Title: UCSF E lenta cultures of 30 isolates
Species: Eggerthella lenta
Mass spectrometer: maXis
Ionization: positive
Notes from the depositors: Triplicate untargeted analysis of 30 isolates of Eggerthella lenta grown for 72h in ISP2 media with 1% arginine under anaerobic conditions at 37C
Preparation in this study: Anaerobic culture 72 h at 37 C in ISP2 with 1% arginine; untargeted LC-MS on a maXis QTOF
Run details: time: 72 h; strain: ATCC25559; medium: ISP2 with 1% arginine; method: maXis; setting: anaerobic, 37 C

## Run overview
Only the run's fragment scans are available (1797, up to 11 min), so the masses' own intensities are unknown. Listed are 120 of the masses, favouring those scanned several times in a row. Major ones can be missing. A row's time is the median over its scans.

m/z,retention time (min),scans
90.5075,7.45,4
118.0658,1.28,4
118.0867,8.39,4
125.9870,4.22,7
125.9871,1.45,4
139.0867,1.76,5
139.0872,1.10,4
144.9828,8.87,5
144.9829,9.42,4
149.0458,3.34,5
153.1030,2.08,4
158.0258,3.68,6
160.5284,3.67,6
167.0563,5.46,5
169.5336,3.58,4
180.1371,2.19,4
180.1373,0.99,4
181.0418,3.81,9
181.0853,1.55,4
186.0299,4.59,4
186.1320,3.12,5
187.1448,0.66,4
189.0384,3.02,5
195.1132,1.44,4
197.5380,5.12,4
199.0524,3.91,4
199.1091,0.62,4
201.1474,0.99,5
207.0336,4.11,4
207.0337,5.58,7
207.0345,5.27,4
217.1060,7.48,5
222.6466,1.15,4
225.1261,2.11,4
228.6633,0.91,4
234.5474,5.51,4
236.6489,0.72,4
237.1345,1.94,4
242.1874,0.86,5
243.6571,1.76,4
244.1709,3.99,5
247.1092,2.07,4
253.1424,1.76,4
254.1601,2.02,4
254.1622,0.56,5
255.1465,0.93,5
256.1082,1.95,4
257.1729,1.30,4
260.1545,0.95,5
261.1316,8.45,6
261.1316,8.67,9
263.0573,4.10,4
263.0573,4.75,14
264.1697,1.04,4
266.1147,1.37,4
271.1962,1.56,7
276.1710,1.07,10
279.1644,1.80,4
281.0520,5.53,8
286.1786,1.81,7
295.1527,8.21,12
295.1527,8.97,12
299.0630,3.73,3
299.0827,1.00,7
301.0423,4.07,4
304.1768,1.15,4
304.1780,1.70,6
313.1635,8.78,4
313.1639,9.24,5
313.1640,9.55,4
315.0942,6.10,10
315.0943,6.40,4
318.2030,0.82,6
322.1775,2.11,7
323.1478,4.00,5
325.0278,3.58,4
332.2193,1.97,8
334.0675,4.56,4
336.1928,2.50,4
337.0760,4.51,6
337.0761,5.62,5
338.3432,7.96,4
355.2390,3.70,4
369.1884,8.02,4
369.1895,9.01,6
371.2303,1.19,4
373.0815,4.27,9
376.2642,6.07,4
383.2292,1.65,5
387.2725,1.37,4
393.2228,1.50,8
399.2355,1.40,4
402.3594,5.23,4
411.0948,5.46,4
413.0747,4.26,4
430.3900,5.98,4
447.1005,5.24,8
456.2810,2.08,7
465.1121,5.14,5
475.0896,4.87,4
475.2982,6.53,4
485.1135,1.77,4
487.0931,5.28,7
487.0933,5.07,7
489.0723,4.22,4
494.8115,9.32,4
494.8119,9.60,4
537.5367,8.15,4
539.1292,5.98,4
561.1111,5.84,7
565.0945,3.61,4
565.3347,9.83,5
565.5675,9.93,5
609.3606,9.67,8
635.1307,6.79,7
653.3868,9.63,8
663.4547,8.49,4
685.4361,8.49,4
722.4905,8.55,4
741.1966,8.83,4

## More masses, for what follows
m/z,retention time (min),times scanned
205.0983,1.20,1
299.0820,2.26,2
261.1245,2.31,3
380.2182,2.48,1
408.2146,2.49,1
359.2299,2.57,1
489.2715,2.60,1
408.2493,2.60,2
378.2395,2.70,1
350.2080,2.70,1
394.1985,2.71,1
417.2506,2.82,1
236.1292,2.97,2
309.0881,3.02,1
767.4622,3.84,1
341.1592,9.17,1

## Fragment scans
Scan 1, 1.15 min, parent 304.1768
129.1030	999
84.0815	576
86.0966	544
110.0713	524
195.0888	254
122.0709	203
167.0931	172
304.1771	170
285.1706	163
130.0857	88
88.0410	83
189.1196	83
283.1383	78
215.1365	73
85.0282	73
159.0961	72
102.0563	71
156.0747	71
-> Tentatively N=C(N)NCCCC1NC(=O)C(Cc2ccccc2)NC1=O or a related isomer (C15H21N5O2, [M+H]+). A better scan would help confirm this.
Peak formulas, by exact mass: m/z 304.1771 C15H22N5O2+ precursor; m/z 195.0888 C8H11N4O2+; m/z 167.0931 C7H11N4O+; m/z 130.0857 C6H12NO2+; m/z 129.1030 C6H13N2O+; m/z 122.0709 C6H8N3+; m/z 110.0713 C5H8N3+; m/z 86.0966 C5H12N+; m/z 85.0282 C4H5O2+; m/z 84.0815 C5H10N+

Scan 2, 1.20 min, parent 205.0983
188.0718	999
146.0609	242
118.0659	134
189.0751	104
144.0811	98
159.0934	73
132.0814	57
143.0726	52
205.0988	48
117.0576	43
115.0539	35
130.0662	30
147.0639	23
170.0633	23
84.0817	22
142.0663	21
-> [M+H]+ of Tryptophan (C11H12N2O2); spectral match. NC(Cc1c[nH]c2ccccc12)C(=O)O Could also be O=C(O)CNCc1c[nH]c2ccccc12. Class: Organoheterocyclic compounds / Indoles and derivatives.
Peak formulas, by exact mass: m/z 205.0988 C11H13N2O2+ precursor; m/z 188.0718 C11H10NO2+; m/z 146.0609 C9H8NO+; m/z 144.0811 C10H10N+; m/z 142.0663 C10H8N+; m/z 132.0814 C9H10N+; m/z 130.0662 C9H8N+; m/z 118.0659 C8H8N+; m/z 115.0539 C9H7+

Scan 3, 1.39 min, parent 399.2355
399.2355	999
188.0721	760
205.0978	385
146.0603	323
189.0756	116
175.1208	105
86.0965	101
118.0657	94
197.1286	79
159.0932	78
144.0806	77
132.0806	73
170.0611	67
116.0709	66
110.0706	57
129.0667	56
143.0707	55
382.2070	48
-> Tentatively Pyroglutamylisoleucylarginine, CCC(C)C(NC(=O)C1CCC(=O)N1)C(=O)NC(CCCN=C(N)N)C(=O)O or a related isomer (C17H30N6O5, [M+H]+).
Peak formulas, by exact mass: m/z 399.2355 C17H31N6O5+ precursor; m/z 382.2070 C17H28N5O5+; m/z 205.0978 C11H13N2O2+; m/z 197.1286 C10H17N2O2+; m/z 188.0721 C11H10NO2+; m/z 170.0611 C11H8NO+; m/z 146.0603 C9H8NO+; m/z 144.0806 C10H10N+; m/z 143.0707 C7H11O3+; m/z 132.0806 C9H10N+; m/z 129.0667 C5H9N2O2+; m/z 118.0657 C8H8N+; m/z 116.0709 C5H10NO2+; m/z 110.0706 C5H8N3+; m/z 86.0965 C5H12N+

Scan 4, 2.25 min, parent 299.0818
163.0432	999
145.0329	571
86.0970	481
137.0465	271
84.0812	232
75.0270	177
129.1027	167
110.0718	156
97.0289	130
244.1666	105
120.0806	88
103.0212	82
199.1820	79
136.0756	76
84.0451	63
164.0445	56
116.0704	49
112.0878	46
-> [M+H]+ of C11H14N4O4S, probably 5'-Methylthioinosine, CSCC1OC(n2cnc3c(=O)[nH]cnc32)C(O)C1O.
Possible structures for C11H14N4O4S [M+H]+ (probability): 5'-Methylthioinosine, CSCC1OC(n2cnc3c(=O)[nH]cnc32)C(O)C1O 0.75; none of these 0.25
Peak formulas, by exact mass: m/z 163.0432 C6H11O3S+ from *C1OC(CSC)C(O)C1O; m/z 145.0329 C6H9O2S+; m/z 137.0465 C5H5N4O+ from *n1cnc2c(=O)[nH]cnc21; m/z 136.0756 C8H10NO+; m/z 120.0806 C8H10N+; m/z 116.0704 C5H10NO2+; m/z 112.0878 C5H10N3+; m/z 110.0718 C5H8N3+; m/z 103.0212 C4H7OS+; m/z 97.0289 C5H5O2+; m/z 86.0970 C5H12N+; m/z 84.0812 C5H10N+; m/z 84.0451 C4H6NO+; m/z 75.0270 C3H7S+

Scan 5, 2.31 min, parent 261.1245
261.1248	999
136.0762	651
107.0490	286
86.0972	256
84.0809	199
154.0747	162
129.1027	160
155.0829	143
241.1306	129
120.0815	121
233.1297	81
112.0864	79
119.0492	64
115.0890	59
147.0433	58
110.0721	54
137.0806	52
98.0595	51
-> Tentatively cyclo(tyrosyl-prolyl), O=C1NC(Cc2ccc(O)cc2)C(=O)N2CCCC12 or a related isomer (C14H16N2O3, [M+H]+). Class: Carboxylic acids and derivatives.
Peak formulas, by exact mass: m/z 261.1248 C14H17N2O3+ precursor; m/z 233.1297 C13H17N2O2+; m/z 154.0747 C7H10N2O2+•; m/z 147.0433 C9H7O2+; m/z 136.0762 C8H10NO+; m/z 129.1027 C6H13N2O+; m/z 120.0815 C8H10N+; m/z 119.0492 C8H7O+; m/z 107.0490 C7H7O+; m/z 98.0595 C5H8NO+; m/z 86.0972 C5H12N+; m/z 84.0809 C5H10N+

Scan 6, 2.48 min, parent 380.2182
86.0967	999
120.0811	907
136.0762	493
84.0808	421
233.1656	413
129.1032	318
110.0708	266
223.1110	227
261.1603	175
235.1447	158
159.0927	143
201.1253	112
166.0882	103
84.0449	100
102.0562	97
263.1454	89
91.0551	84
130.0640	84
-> Tentatively Leu-Phe-Thr, CC(C)CC(N)C(=O)NC(Cc1ccccc1)C(=O)NC(C(=O)O)C(C)O or a related isomer (C19H29N3O5, [M+H]+).
Possible structures for C19H29N3O5 [M+H]+ (probability): Leu-Phe-Thr, CC(C)CC(N)C(=O)NC(Cc1ccccc1)C(=O)NC(C(=O)O)C(C)O 0.10; none of these 0.90
Peak formulas, by exact mass: m/z 261.1603 C15H21N2O2+; m/z 235.1447 C13H19N2O2+; m/z 233.1656 C14H21N2O+; m/z 223.1110 C16H15O+; m/z 201.1253 C12H15N3+•; m/z 159.0927 C10H11N2+; m/z 136.0762 C8H10NO+; m/z 129.1032 C6H13N2O+; m/z 120.0811 C8H10N+; m/z 110.0708 C5H8N3+; m/z 91.0551 C7H7+; m/z 86.0967 C5H12N+; m/z 84.0808 C5H10N+; m/z 84.0449 C4H6NO+

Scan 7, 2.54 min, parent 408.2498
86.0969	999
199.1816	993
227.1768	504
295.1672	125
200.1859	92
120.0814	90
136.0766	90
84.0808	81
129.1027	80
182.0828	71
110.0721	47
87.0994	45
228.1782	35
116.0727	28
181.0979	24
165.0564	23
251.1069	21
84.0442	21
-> [M+H]+ of C21H33N3O5; probably Leu-Leu-Tyr, CC(C)CC(N)C(=O)NC(CC(C)C)C(=O)NC(Cc1ccc(O)cc1)C(=O)O or a near isomer. Class: Polypeptides.
Possible structures for C21H33N3O5 [M+H]+ (probability): Leu-Leu-Tyr, CC(C)CC(N)C(=O)NC(CC(C)C)C(=O)NC(Cc1ccc(O)cc1)C(=O)O 0.07; Leu-Ile-Tyr, CCC(C)C(NC(=O)C(N)CC(C)C)C(=O)NC(Cc1ccc(O)cc1)C(=O)O 0.05; Ile-Leu-Tyr, CCC(C)C(N)C(=O)NC(CC(C)C)C(=O)NC(Cc1ccc(O)cc1)C(=O)O 0.03; none of these 0.85
Peak formulas, by exact mass: m/z 295.1672 C15H23N2O4+; m/z 227.1768 C12H23N2O2+; m/z 199.1816 C11H23N2O+; m/z 136.0766 C8H10NO+; m/z 129.1027 C6H13N2O+; m/z 120.0814 C8H10N+; m/z 110.0721 C5H8N3+; m/z 86.0969 C5H12N+; m/z 84.0808 C5H10N+

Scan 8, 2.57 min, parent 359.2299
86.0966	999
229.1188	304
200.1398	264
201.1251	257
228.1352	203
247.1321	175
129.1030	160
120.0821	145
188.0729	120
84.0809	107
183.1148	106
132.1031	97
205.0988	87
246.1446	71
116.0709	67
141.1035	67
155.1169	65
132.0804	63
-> Tentatively Leu-Asn-Ile, CCC(C)C(NC(=O)C(CC(N)=O)NC(=O)C(N)CC(C)C)C(=O)O or a related isomer (C16H30N4O5, [M+H]+).
Peak formulas, by exact mass: m/z 246.1446 C10H20N3O4+; m/z 229.1188 C10H17N2O4+; m/z 228.1352 C10H18N3O3+; m/z 200.1398 C9H18N3O2+; m/z 141.1035 C7H13N2O+; m/z 132.1031 C6H14NO2+; m/z 132.0804 C9H10N+; m/z 129.1030 C6H13N2O+; m/z 116.0709 C5H10NO2+; m/z 86.0966 C5H12N+; m/z 84.0809 C5H10N+

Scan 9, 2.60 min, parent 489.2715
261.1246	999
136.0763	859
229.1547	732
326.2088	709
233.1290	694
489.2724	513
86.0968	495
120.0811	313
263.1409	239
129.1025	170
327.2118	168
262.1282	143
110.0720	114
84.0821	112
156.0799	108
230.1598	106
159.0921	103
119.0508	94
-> Tentatively CC(C)CC(N)C(=O)N1CCCC1C(=O)NC(Cc1ccc(O)cc1)C(=O)N1CCCC1C(=O)O or a related isomer (C25H36N4O6, [M+H]+). Class: Polypeptides.
Peak formulas, by exact mass: m/z 489.2724 C25H37N4O6+ precursor; m/z 326.2088 C16H28N3O4+; m/z 263.1409 C14H19N2O3+; m/z 261.1246 C14H17N2O3+; m/z 233.1290 C13H17N2O2+; m/z 229.1547 C11H21N2O3+; m/z 159.0921 C10H11N2+; m/z 136.0763 C8H10NO+; m/z 129.1025 C6H13N2O+; m/z 120.0811 C8H10N+; m/z 110.0720 C5H8N3+; m/z 86.0968 C5H12N+

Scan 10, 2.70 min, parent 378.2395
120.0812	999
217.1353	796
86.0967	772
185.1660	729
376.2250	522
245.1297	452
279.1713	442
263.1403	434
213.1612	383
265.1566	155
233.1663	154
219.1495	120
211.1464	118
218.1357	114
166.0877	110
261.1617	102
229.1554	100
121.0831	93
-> Tentatively Val-Leu-Phe, CC(C)CC(NC(=O)C(N)C(C)C)C(=O)NC(Cc1ccccc1)C(=O)O or a related isomer (C20H31N3O4, [M+H]+).
Peak formulas, by exact mass: m/z 279.1713 C15H23N2O3+; m/z 265.1566 C14H21N2O3+; m/z 263.1403 C14H19N2O3+; m/z 261.1617 C15H21N2O2+; m/z 245.1297 C14H17N2O2+; m/z 233.1663 C14H21N2O+; m/z 229.1554 C11H21N2O3+; m/z 219.1495 C13H19N2O+; m/z 217.1353 C13H17N2O+; m/z 213.1612 C11H21N2O2+; m/z 185.1660 C10H21N2O+; m/z 120.0812 C8H10N+; m/z 86.0967 C5H12N+

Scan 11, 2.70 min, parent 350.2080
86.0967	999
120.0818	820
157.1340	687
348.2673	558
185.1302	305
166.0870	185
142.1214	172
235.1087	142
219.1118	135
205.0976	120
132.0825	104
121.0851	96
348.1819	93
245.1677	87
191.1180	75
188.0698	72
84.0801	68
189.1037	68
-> Tentatively Ala-Leu-Phe, CC(C)CC(NC(=O)C(C)N)C(=O)NC(Cc1ccccc1)C(=O)O or a related isomer (C18H27N3O4, [M+H]+).
Peak formulas, by exact mass: m/z 235.1087 C12H15N2O3+; m/z 219.1118 C12H15N2O2+; m/z 205.0976 C11H13N2O2+; m/z 191.1180 C11H15N2O+; m/z 189.1037 C11H13N2O+; m/z 188.0698 C11H10NO2+; m/z 166.0870 C9H12NO2+; m/z 157.1340 C8H17N2O+; m/z 120.0818 C8H10N+; m/z 86.0967 C5H12N+; m/z 84.0801 C5H10N+

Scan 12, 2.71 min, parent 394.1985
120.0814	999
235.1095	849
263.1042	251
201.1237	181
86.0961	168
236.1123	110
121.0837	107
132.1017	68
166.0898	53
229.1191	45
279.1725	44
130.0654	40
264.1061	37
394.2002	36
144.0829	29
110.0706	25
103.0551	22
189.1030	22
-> Tentatively Leu-Phe-Asp, CC(C)CC(N)C(=O)NC(Cc1ccccc1)C(=O)NC(CC(=O)O)C(=O)O or a related isomer (C19H27N3O6, [M+H]+).
Peak formulas, by exact mass: m/z 394.2002 C19H28N3O6+ precursor; m/z 279.1725 C15H23N2O3+; m/z 263.1042 C13H15N2O4+; m/z 235.1095 C12H15N2O3+; m/z 229.1191 C10H17N2O4+; m/z 201.1237 C9H17N2O3+; m/z 132.1017 C6H14NO2+; m/z 130.0654 C9H8N+; m/z 120.0814 C8H10N+; m/z 86.0961 C5H12N+

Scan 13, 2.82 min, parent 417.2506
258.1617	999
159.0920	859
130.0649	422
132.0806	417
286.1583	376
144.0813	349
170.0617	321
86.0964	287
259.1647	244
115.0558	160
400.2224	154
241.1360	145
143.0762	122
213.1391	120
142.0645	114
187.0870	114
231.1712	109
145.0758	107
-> Tentatively CCC(C)C(NC(=O)C(NC(=O)C(N)Cc1c[nH]c2ccccc12)C(C)C)C(=O)O or a related isomer (C22H32N4O4, [M+H]+).
Possible structures for C22H32N4O4 [M+H]+ (probability): CCC(C)C(NC(=O)C(NC(=O)C(N)Cc1c[nH]c2ccccc12)C(C)C)C(=O)O 0.37; CC(C)CC(NC(=O)C(NC(=O)C(N)Cc1c[nH]c2ccccc12)C(C)C)C(=O)O 0.17; none of these 0.46
Peak formulas, by exact mass: m/z 400.2224 C22H30N3O4+; m/z 286.1583 C21H20N+; m/z 231.1712 C11H23N2O3+; m/z 213.1391 C14H17N2+; m/z 187.0870 C11H11N2O+; m/z 159.0920 C10H11N2+; m/z 145.0758 C9H9N2+; m/z 144.0813 C10H10N+; m/z 142.0645 C10H8N+; m/z 132.0806 C9H10N+; m/z 130.0649 C9H8N+; m/z 86.0964 C5H12N+

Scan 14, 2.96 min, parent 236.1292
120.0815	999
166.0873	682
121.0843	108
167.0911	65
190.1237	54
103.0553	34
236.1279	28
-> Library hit: Phe-C4:0; C13H17NO3; [M+H]+; CCCC(=O)NC(Cc1ccccc1)C(=O)O.
Peak formulas, by exact mass: m/z 236.1279 C13H18NO3+ precursor; m/z 190.1237 C12H16NO+; m/z 166.0873 C9H12NO2+ from *NC(Cc1ccccc1)C(=O)O; m/z 120.0815 C8H10N+ phenylalanine immonium; m/z 103.0553 C8H7+

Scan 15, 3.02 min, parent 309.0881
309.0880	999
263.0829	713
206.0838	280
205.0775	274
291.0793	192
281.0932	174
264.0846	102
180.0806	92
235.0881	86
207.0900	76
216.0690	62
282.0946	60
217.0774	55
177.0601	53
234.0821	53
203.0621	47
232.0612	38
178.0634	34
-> Tentatively Flazin, O=C(O)c1cc2c([nH]c3ccccc32)c(-c2ccc(CO)o2)n1 (C17H12N2O4, [M+H]+).
Possible structures for C17H12N2O4 [M+H]+ (probability): Flazin, O=C(O)c1cc2c([nH]c3ccccc32)c(-c2ccc(CO)o2)n1 0.51; O=C1c2ncccc2-c2[nH]c(=O)c3cc(CO)c(CO)cc3c21 0.03; none of these 0.46
Peak formulas, by exact mass: m/z 309.0880 C17H13N2O4+ precursor; m/z 281.0932 C16H13N2O3+; m/z 263.0829 C16H11N2O2+; m/z 235.0881 C15H11N2O+; m/z 232.0612 C12H10NO4+; m/z 217.0774 C15H9N2+; m/z 206.0838 C14H10N2+•; m/z 205.0775 C14H9N2+; m/z 180.0806 C13H10N+

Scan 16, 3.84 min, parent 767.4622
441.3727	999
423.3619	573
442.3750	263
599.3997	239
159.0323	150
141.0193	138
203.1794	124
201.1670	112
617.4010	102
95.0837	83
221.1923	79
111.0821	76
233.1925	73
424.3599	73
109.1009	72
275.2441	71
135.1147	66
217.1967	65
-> [M+H]+ of C41H66O13; probably Soyasaponin IV, CC1(C)CC(O)C2(C)CCC3(C)C(=CCC4C5(C)CCC(OC6OC(C(=O)O)C(O)C(O)C6OC6OCC(O)C(O)C6O)C(C)(CO)C5CCC43C)C2C1 or a near isomer.
Possible structures for C41H66O13 [M+H]+ (probability): Soyasaponin IV, CC1(C)CC(O)C2(C)CCC3(C)C(=CCC4C5(C)CCC(OC6OC(C(=O)O)C(O)C(O)C6OC6OCC(O)C(O)C6O)C(C)(CO)C5CCC43C)C2C1 0.17; CC1(C)CC(O)C2(C)CCC3(C)C(=CCC4C5(C)CCC(OC6OC(C(=O)O)C(O)C(O)C6OC6OC(CO)C(O)C6O)C(C)(CO)C5CCC43C)C2C1 0.03; none of these 0.80
Peak formulas, by exact mass: m/z 599.3997 C29H59O12+; m/z 441.3727 C30H49O2+; m/z 423.3619 C30H47O+; m/z 217.1967 C16H25+; m/z 203.1794 C15H23+; m/z 141.0193 C6H5O4+; m/z 109.1009 C8H13+

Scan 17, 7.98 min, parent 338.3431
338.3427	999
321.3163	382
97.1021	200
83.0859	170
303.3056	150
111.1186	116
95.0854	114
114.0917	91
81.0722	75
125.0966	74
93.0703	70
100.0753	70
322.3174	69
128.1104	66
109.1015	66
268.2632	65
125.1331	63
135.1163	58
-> [M+H]+ of FA 22:1 amide, C22H43NO; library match, given at the level the spectrum supports. Compound class: fatty acid amide.
Peak formulas, by exact mass: m/z 338.3427 C22H44NO+ precursor; m/z 321.3163 C22H41O+; m/z 303.3056 C22H39+; m/z 268.2632 C17H34NO+; m/z 135.1163 C10H15+; m/z 125.1331 C9H17+; m/z 125.0966 C8H13O+; m/z 114.0917 C6H12NO+; m/z 109.1015 C8H13+; m/z 100.0753 C5H10NO+; m/z 97.1021 C7H13+; m/z 95.0854 C7H11+; m/z 93.0703 C7H9+; m/z 83.0859 C6H11+

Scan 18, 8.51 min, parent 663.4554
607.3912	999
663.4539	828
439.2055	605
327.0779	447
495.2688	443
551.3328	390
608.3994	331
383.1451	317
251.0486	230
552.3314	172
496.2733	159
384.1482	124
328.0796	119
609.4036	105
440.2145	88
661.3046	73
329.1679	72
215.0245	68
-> Level 3: C42H63O4P | [M+H]+ | Tris(2,4-di-tert-butylphenyl)phosphate or isomer | CC(C)(C)c1ccc(OP(=O)(Oc2ccc(C(C)(C)C)cc2C(C)(C)C)Oc2ccc(C(C)(C)C)cc2C(C)(C)C)c(C(C)(C)C)c1. Compound class: Organic acids and derivatives / Organic phosphoric acids and derivatives.
Peak formulas, by exact mass: m/z 663.4539 C42H64O4P+ precursor; m/z 608.3994 C38H57O4P+•; m/z 607.3912 C38H56O4P+; m/z 551.3328 C34H48O4P+; m/z 495.2688 C30H40O4P+; m/z 439.2055 C26H32O4P+; m/z 327.0779 C18H16O4P+

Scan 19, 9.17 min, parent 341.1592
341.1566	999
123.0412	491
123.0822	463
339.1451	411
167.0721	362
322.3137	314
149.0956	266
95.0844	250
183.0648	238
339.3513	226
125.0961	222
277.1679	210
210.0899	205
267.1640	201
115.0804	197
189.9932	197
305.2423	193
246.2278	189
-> Tentatively Apaxifylline, CCCn1c(=O)c2[nH]c(C3CCC(=O)C3)nc2n(CCC)c1=O (C16H22N4O3, [M+Na]+).

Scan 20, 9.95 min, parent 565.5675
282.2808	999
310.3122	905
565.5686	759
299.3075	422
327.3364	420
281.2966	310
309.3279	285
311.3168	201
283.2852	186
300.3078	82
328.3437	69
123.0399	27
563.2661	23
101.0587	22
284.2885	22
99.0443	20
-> [M+H]+ of C36H72N2O2; probably N-[2-(hexadecanoylamino)ethyl]octadecanamide, CCCCCCCCCCCCCCCCCC(=O)NCCNC(=O)CCCCCCCCCCCCCCC or a near isomer. Class: Fatty Acyls.
Peak formulas, by exact mass: m/z 565.5686 C36H73N2O2+ precursor; m/z 327.3364 C20H43N2O+; m/z 310.3122 C20H40NO+; m/z 309.3279 C20H41N2+; m/z 299.3075 C18H39N2O+; m/z 282.2808 C18H36NO+; m/z 281.2966 C18H37N2+

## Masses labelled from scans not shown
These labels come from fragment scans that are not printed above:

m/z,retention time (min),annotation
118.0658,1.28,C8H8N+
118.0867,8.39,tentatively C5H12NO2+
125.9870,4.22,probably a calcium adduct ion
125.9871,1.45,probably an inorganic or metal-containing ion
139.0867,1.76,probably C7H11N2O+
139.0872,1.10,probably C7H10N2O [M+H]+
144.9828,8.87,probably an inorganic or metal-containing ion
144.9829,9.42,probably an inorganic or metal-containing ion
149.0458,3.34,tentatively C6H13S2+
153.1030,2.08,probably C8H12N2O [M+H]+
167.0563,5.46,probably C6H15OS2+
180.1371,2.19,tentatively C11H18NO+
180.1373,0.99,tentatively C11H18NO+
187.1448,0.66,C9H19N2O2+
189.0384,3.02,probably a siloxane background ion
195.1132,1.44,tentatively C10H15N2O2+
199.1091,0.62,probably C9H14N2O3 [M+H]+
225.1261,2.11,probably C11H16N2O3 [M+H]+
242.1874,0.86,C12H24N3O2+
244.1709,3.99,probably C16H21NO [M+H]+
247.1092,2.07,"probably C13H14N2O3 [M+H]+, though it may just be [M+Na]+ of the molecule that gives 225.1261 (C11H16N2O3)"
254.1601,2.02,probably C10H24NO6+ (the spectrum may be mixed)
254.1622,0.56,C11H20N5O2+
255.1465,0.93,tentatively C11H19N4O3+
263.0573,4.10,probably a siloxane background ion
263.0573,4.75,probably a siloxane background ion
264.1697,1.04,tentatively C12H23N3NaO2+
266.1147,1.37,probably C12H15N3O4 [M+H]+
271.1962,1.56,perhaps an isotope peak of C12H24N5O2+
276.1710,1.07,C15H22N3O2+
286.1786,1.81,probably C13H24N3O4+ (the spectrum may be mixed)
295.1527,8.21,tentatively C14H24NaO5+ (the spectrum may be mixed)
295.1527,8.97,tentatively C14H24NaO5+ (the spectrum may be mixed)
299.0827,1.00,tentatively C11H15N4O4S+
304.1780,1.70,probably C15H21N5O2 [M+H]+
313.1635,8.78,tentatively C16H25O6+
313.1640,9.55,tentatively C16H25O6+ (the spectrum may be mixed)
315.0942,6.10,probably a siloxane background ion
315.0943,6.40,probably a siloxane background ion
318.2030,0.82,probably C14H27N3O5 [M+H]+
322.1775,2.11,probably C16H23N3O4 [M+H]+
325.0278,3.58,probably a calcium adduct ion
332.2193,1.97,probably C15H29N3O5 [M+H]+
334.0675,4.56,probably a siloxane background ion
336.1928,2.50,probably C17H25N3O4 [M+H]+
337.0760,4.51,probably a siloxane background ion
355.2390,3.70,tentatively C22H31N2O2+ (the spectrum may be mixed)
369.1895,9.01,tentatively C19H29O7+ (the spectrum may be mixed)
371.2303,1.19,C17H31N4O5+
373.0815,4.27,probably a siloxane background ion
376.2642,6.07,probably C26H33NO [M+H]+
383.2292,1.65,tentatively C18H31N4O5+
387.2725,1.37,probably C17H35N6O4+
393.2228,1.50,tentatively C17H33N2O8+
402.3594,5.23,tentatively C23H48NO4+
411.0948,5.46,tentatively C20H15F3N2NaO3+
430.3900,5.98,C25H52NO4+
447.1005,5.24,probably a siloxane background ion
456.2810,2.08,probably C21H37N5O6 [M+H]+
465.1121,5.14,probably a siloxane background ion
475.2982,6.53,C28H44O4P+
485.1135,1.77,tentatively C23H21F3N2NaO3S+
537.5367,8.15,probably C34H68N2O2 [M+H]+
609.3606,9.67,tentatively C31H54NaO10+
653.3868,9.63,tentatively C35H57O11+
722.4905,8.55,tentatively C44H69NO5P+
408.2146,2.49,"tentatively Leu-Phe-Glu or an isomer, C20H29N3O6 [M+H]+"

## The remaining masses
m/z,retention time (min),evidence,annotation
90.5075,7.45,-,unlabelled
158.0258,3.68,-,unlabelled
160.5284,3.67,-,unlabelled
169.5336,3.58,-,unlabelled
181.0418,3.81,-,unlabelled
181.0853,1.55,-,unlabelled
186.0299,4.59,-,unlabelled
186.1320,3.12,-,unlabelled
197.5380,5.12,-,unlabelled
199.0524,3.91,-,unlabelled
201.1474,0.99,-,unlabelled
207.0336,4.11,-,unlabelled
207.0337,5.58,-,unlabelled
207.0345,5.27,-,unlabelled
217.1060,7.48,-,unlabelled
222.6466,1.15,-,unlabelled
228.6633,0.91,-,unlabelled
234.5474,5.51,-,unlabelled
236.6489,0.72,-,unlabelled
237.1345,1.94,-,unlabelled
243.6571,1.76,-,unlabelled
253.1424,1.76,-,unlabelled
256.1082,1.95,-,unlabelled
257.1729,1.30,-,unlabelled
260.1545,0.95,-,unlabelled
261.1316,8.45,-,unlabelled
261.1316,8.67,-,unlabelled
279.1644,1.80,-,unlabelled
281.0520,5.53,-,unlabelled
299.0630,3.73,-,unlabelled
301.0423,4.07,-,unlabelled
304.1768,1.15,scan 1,"tentatively N=C(N)NCCCC1NC(=O)C(Cc2ccccc2)NC1=O or an isomer, C15H21N5O2 [M+H]+"
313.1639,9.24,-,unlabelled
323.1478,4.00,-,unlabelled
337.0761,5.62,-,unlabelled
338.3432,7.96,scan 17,"putatively FA 22:1 amide, C22H43NO [M+H]+, usually a lab contaminant"
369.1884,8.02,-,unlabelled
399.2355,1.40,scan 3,"tentatively Pyroglutamylisoleucylarginine or an isomer, C17H30N6O5 [M+H]+"
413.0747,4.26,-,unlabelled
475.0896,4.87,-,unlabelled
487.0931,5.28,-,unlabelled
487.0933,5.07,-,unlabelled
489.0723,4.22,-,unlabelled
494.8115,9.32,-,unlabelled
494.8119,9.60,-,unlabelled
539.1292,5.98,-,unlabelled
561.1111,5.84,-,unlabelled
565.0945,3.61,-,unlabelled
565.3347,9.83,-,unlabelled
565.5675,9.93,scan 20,"likely N-[2-(hexadecanoylamino)ethyl]octadecanamide or an isomer, C36H72N2O2 [M+H]+, usually a lab contaminant"
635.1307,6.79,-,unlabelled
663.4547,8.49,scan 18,"tentatively Tris(2,4-di-tert-butylphenyl)phosphate or an isomer, C42H63O4P [M+H]+, usually a lab contaminant"
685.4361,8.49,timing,"probably [M+Na]+ of the molecule that gives 663.4547 (tentatively Tris(2,4-di-tert-butylphenyl)phosphate or an isomer), usually a lab contaminant"
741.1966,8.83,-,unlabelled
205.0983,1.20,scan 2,"putatively Tryptophan or an isomer, C11H12N2O2 [M+H]+"
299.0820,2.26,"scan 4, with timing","likely 5'-Methylthioinosine, C11H14N4O4S [M+H]+, though it may just be [M+K]+ of the molecule that gives 261.1245 (tentatively cyclo(tyrosyl-prolyl) or an isomer)"
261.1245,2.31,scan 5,"tentatively cyclo(tyrosyl-prolyl) or an isomer, C14H16N2O3 [M+H]+"
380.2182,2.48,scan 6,"tentatively Leu-Phe-Thr or an isomer, C19H29N3O5 [M+H]+"
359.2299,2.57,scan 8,"tentatively Leu-Asn-Ile or an isomer, C16H30N4O5 [M+H]+"
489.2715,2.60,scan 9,"tentatively CC(C)CC(N)C(=O)N1CCCC1C(=O)NC(Cc1ccc(O)cc1)C(=O)N1CCCC1C(=O)O or an isomer, C25H36N4O6 [M+H]+"
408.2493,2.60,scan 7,"likely Leu-Leu-Tyr or an isomer, C21H33N3O5 [M+H]+"
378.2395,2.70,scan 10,"tentatively Val-Leu-Phe or an isomer, C20H31N3O4 [M+H]+"
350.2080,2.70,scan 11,"tentatively Ala-Leu-Phe or an isomer, C18H27N3O4 [M+H]+"
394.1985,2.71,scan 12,"tentatively Leu-Phe-Asp or an isomer, C19H27N3O6 [M+H]+"
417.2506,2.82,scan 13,"tentatively CCC(C)C(NC(=O)C(NC(=O)C(N)Cc1c[nH]c2ccccc12)C(C)C)C(=O)O or an isomer, C22H32N4O4 [M+H]+"
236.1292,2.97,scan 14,"putatively Phe-C4:0, C13H17NO3 [M+H]+"
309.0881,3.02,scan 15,"tentatively Flazin, C17H12N2O4 [M+H]+"
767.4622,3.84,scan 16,"likely Soyasaponin IV or an isomer, C41H66O13 [M+H]+"
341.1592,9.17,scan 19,"tentatively Apaxifylline, C16H22N4O3 [M+Na]+"

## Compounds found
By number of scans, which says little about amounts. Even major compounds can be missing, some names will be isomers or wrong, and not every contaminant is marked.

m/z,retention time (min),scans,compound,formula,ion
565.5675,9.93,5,"likely N-[2-(hexadecanoylamino)ethyl]octadecanamide or an isomer, usually a lab contaminant",C36H72N2O2,[M+H]+
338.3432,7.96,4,"putatively FA 22:1 amide, usually a lab contaminant",C22H43NO,[M+H]+
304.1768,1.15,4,tentatively N=C(N)NCCCC1NC(=O)C(Cc2ccccc2)NC1=O or an isomer,C15H21N5O2,[M+H]+
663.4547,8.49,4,"tentatively Tris(2,4-di-tert-butylphenyl)phosphate or an isomer, usually a lab contaminant",C42H63O4P,[M+H]+
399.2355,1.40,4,tentatively Pyroglutamylisoleucylarginine or an isomer,C17H30N6O5,[M+H]+
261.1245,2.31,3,tentatively cyclo(tyrosyl-prolyl) or an isomer,C14H16N2O3,[M+H]+
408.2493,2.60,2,likely Leu-Leu-Tyr or an isomer,C21H33N3O5,[M+H]+
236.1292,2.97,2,putatively Phe-C4:0,C13H17NO3,[M+H]+
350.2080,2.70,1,tentatively Ala-Leu-Phe or an isomer,C18H27N3O4,[M+H]+
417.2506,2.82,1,tentatively CCC(C)C(NC(=O)C(NC(=O)C(N)Cc1c[nH]c2ccccc12)C(C)C)C(=O)O or an isomer,C22H32N4O4,[M+H]+
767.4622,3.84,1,likely Soyasaponin IV or an isomer,C41H66O13,[M+H]+
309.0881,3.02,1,tentatively Flazin,C17H12N2O4,[M+H]+
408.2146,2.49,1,tentatively Leu-Phe-Glu or an isomer,C20H29N3O6,[M+H]+
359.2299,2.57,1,tentatively Leu-Asn-Ile or an isomer,C16H30N4O5,[M+H]+
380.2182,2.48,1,tentatively Leu-Phe-Thr or an isomer,C19H29N3O5,[M+H]+
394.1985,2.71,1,tentatively Leu-Phe-Asp or an isomer,C19H27N3O6,[M+H]+
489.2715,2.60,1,tentatively CC(C)CC(N)C(=O)N1CCCC1C(=O)NC(Cc1ccc(O)cc1)C(=O)N1CCCC1C(=O)O or an isomer,C25H36N4O6,[M+H]+
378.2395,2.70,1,tentatively Val-Leu-Phe or an isomer,C20H31N3O4,[M+H]+
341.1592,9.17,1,tentatively Apaxifylline,C16H22N4O3,[M+Na]+
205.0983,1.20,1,putatively Tryptophan or an isomer,C11H12N2O2,[M+H]+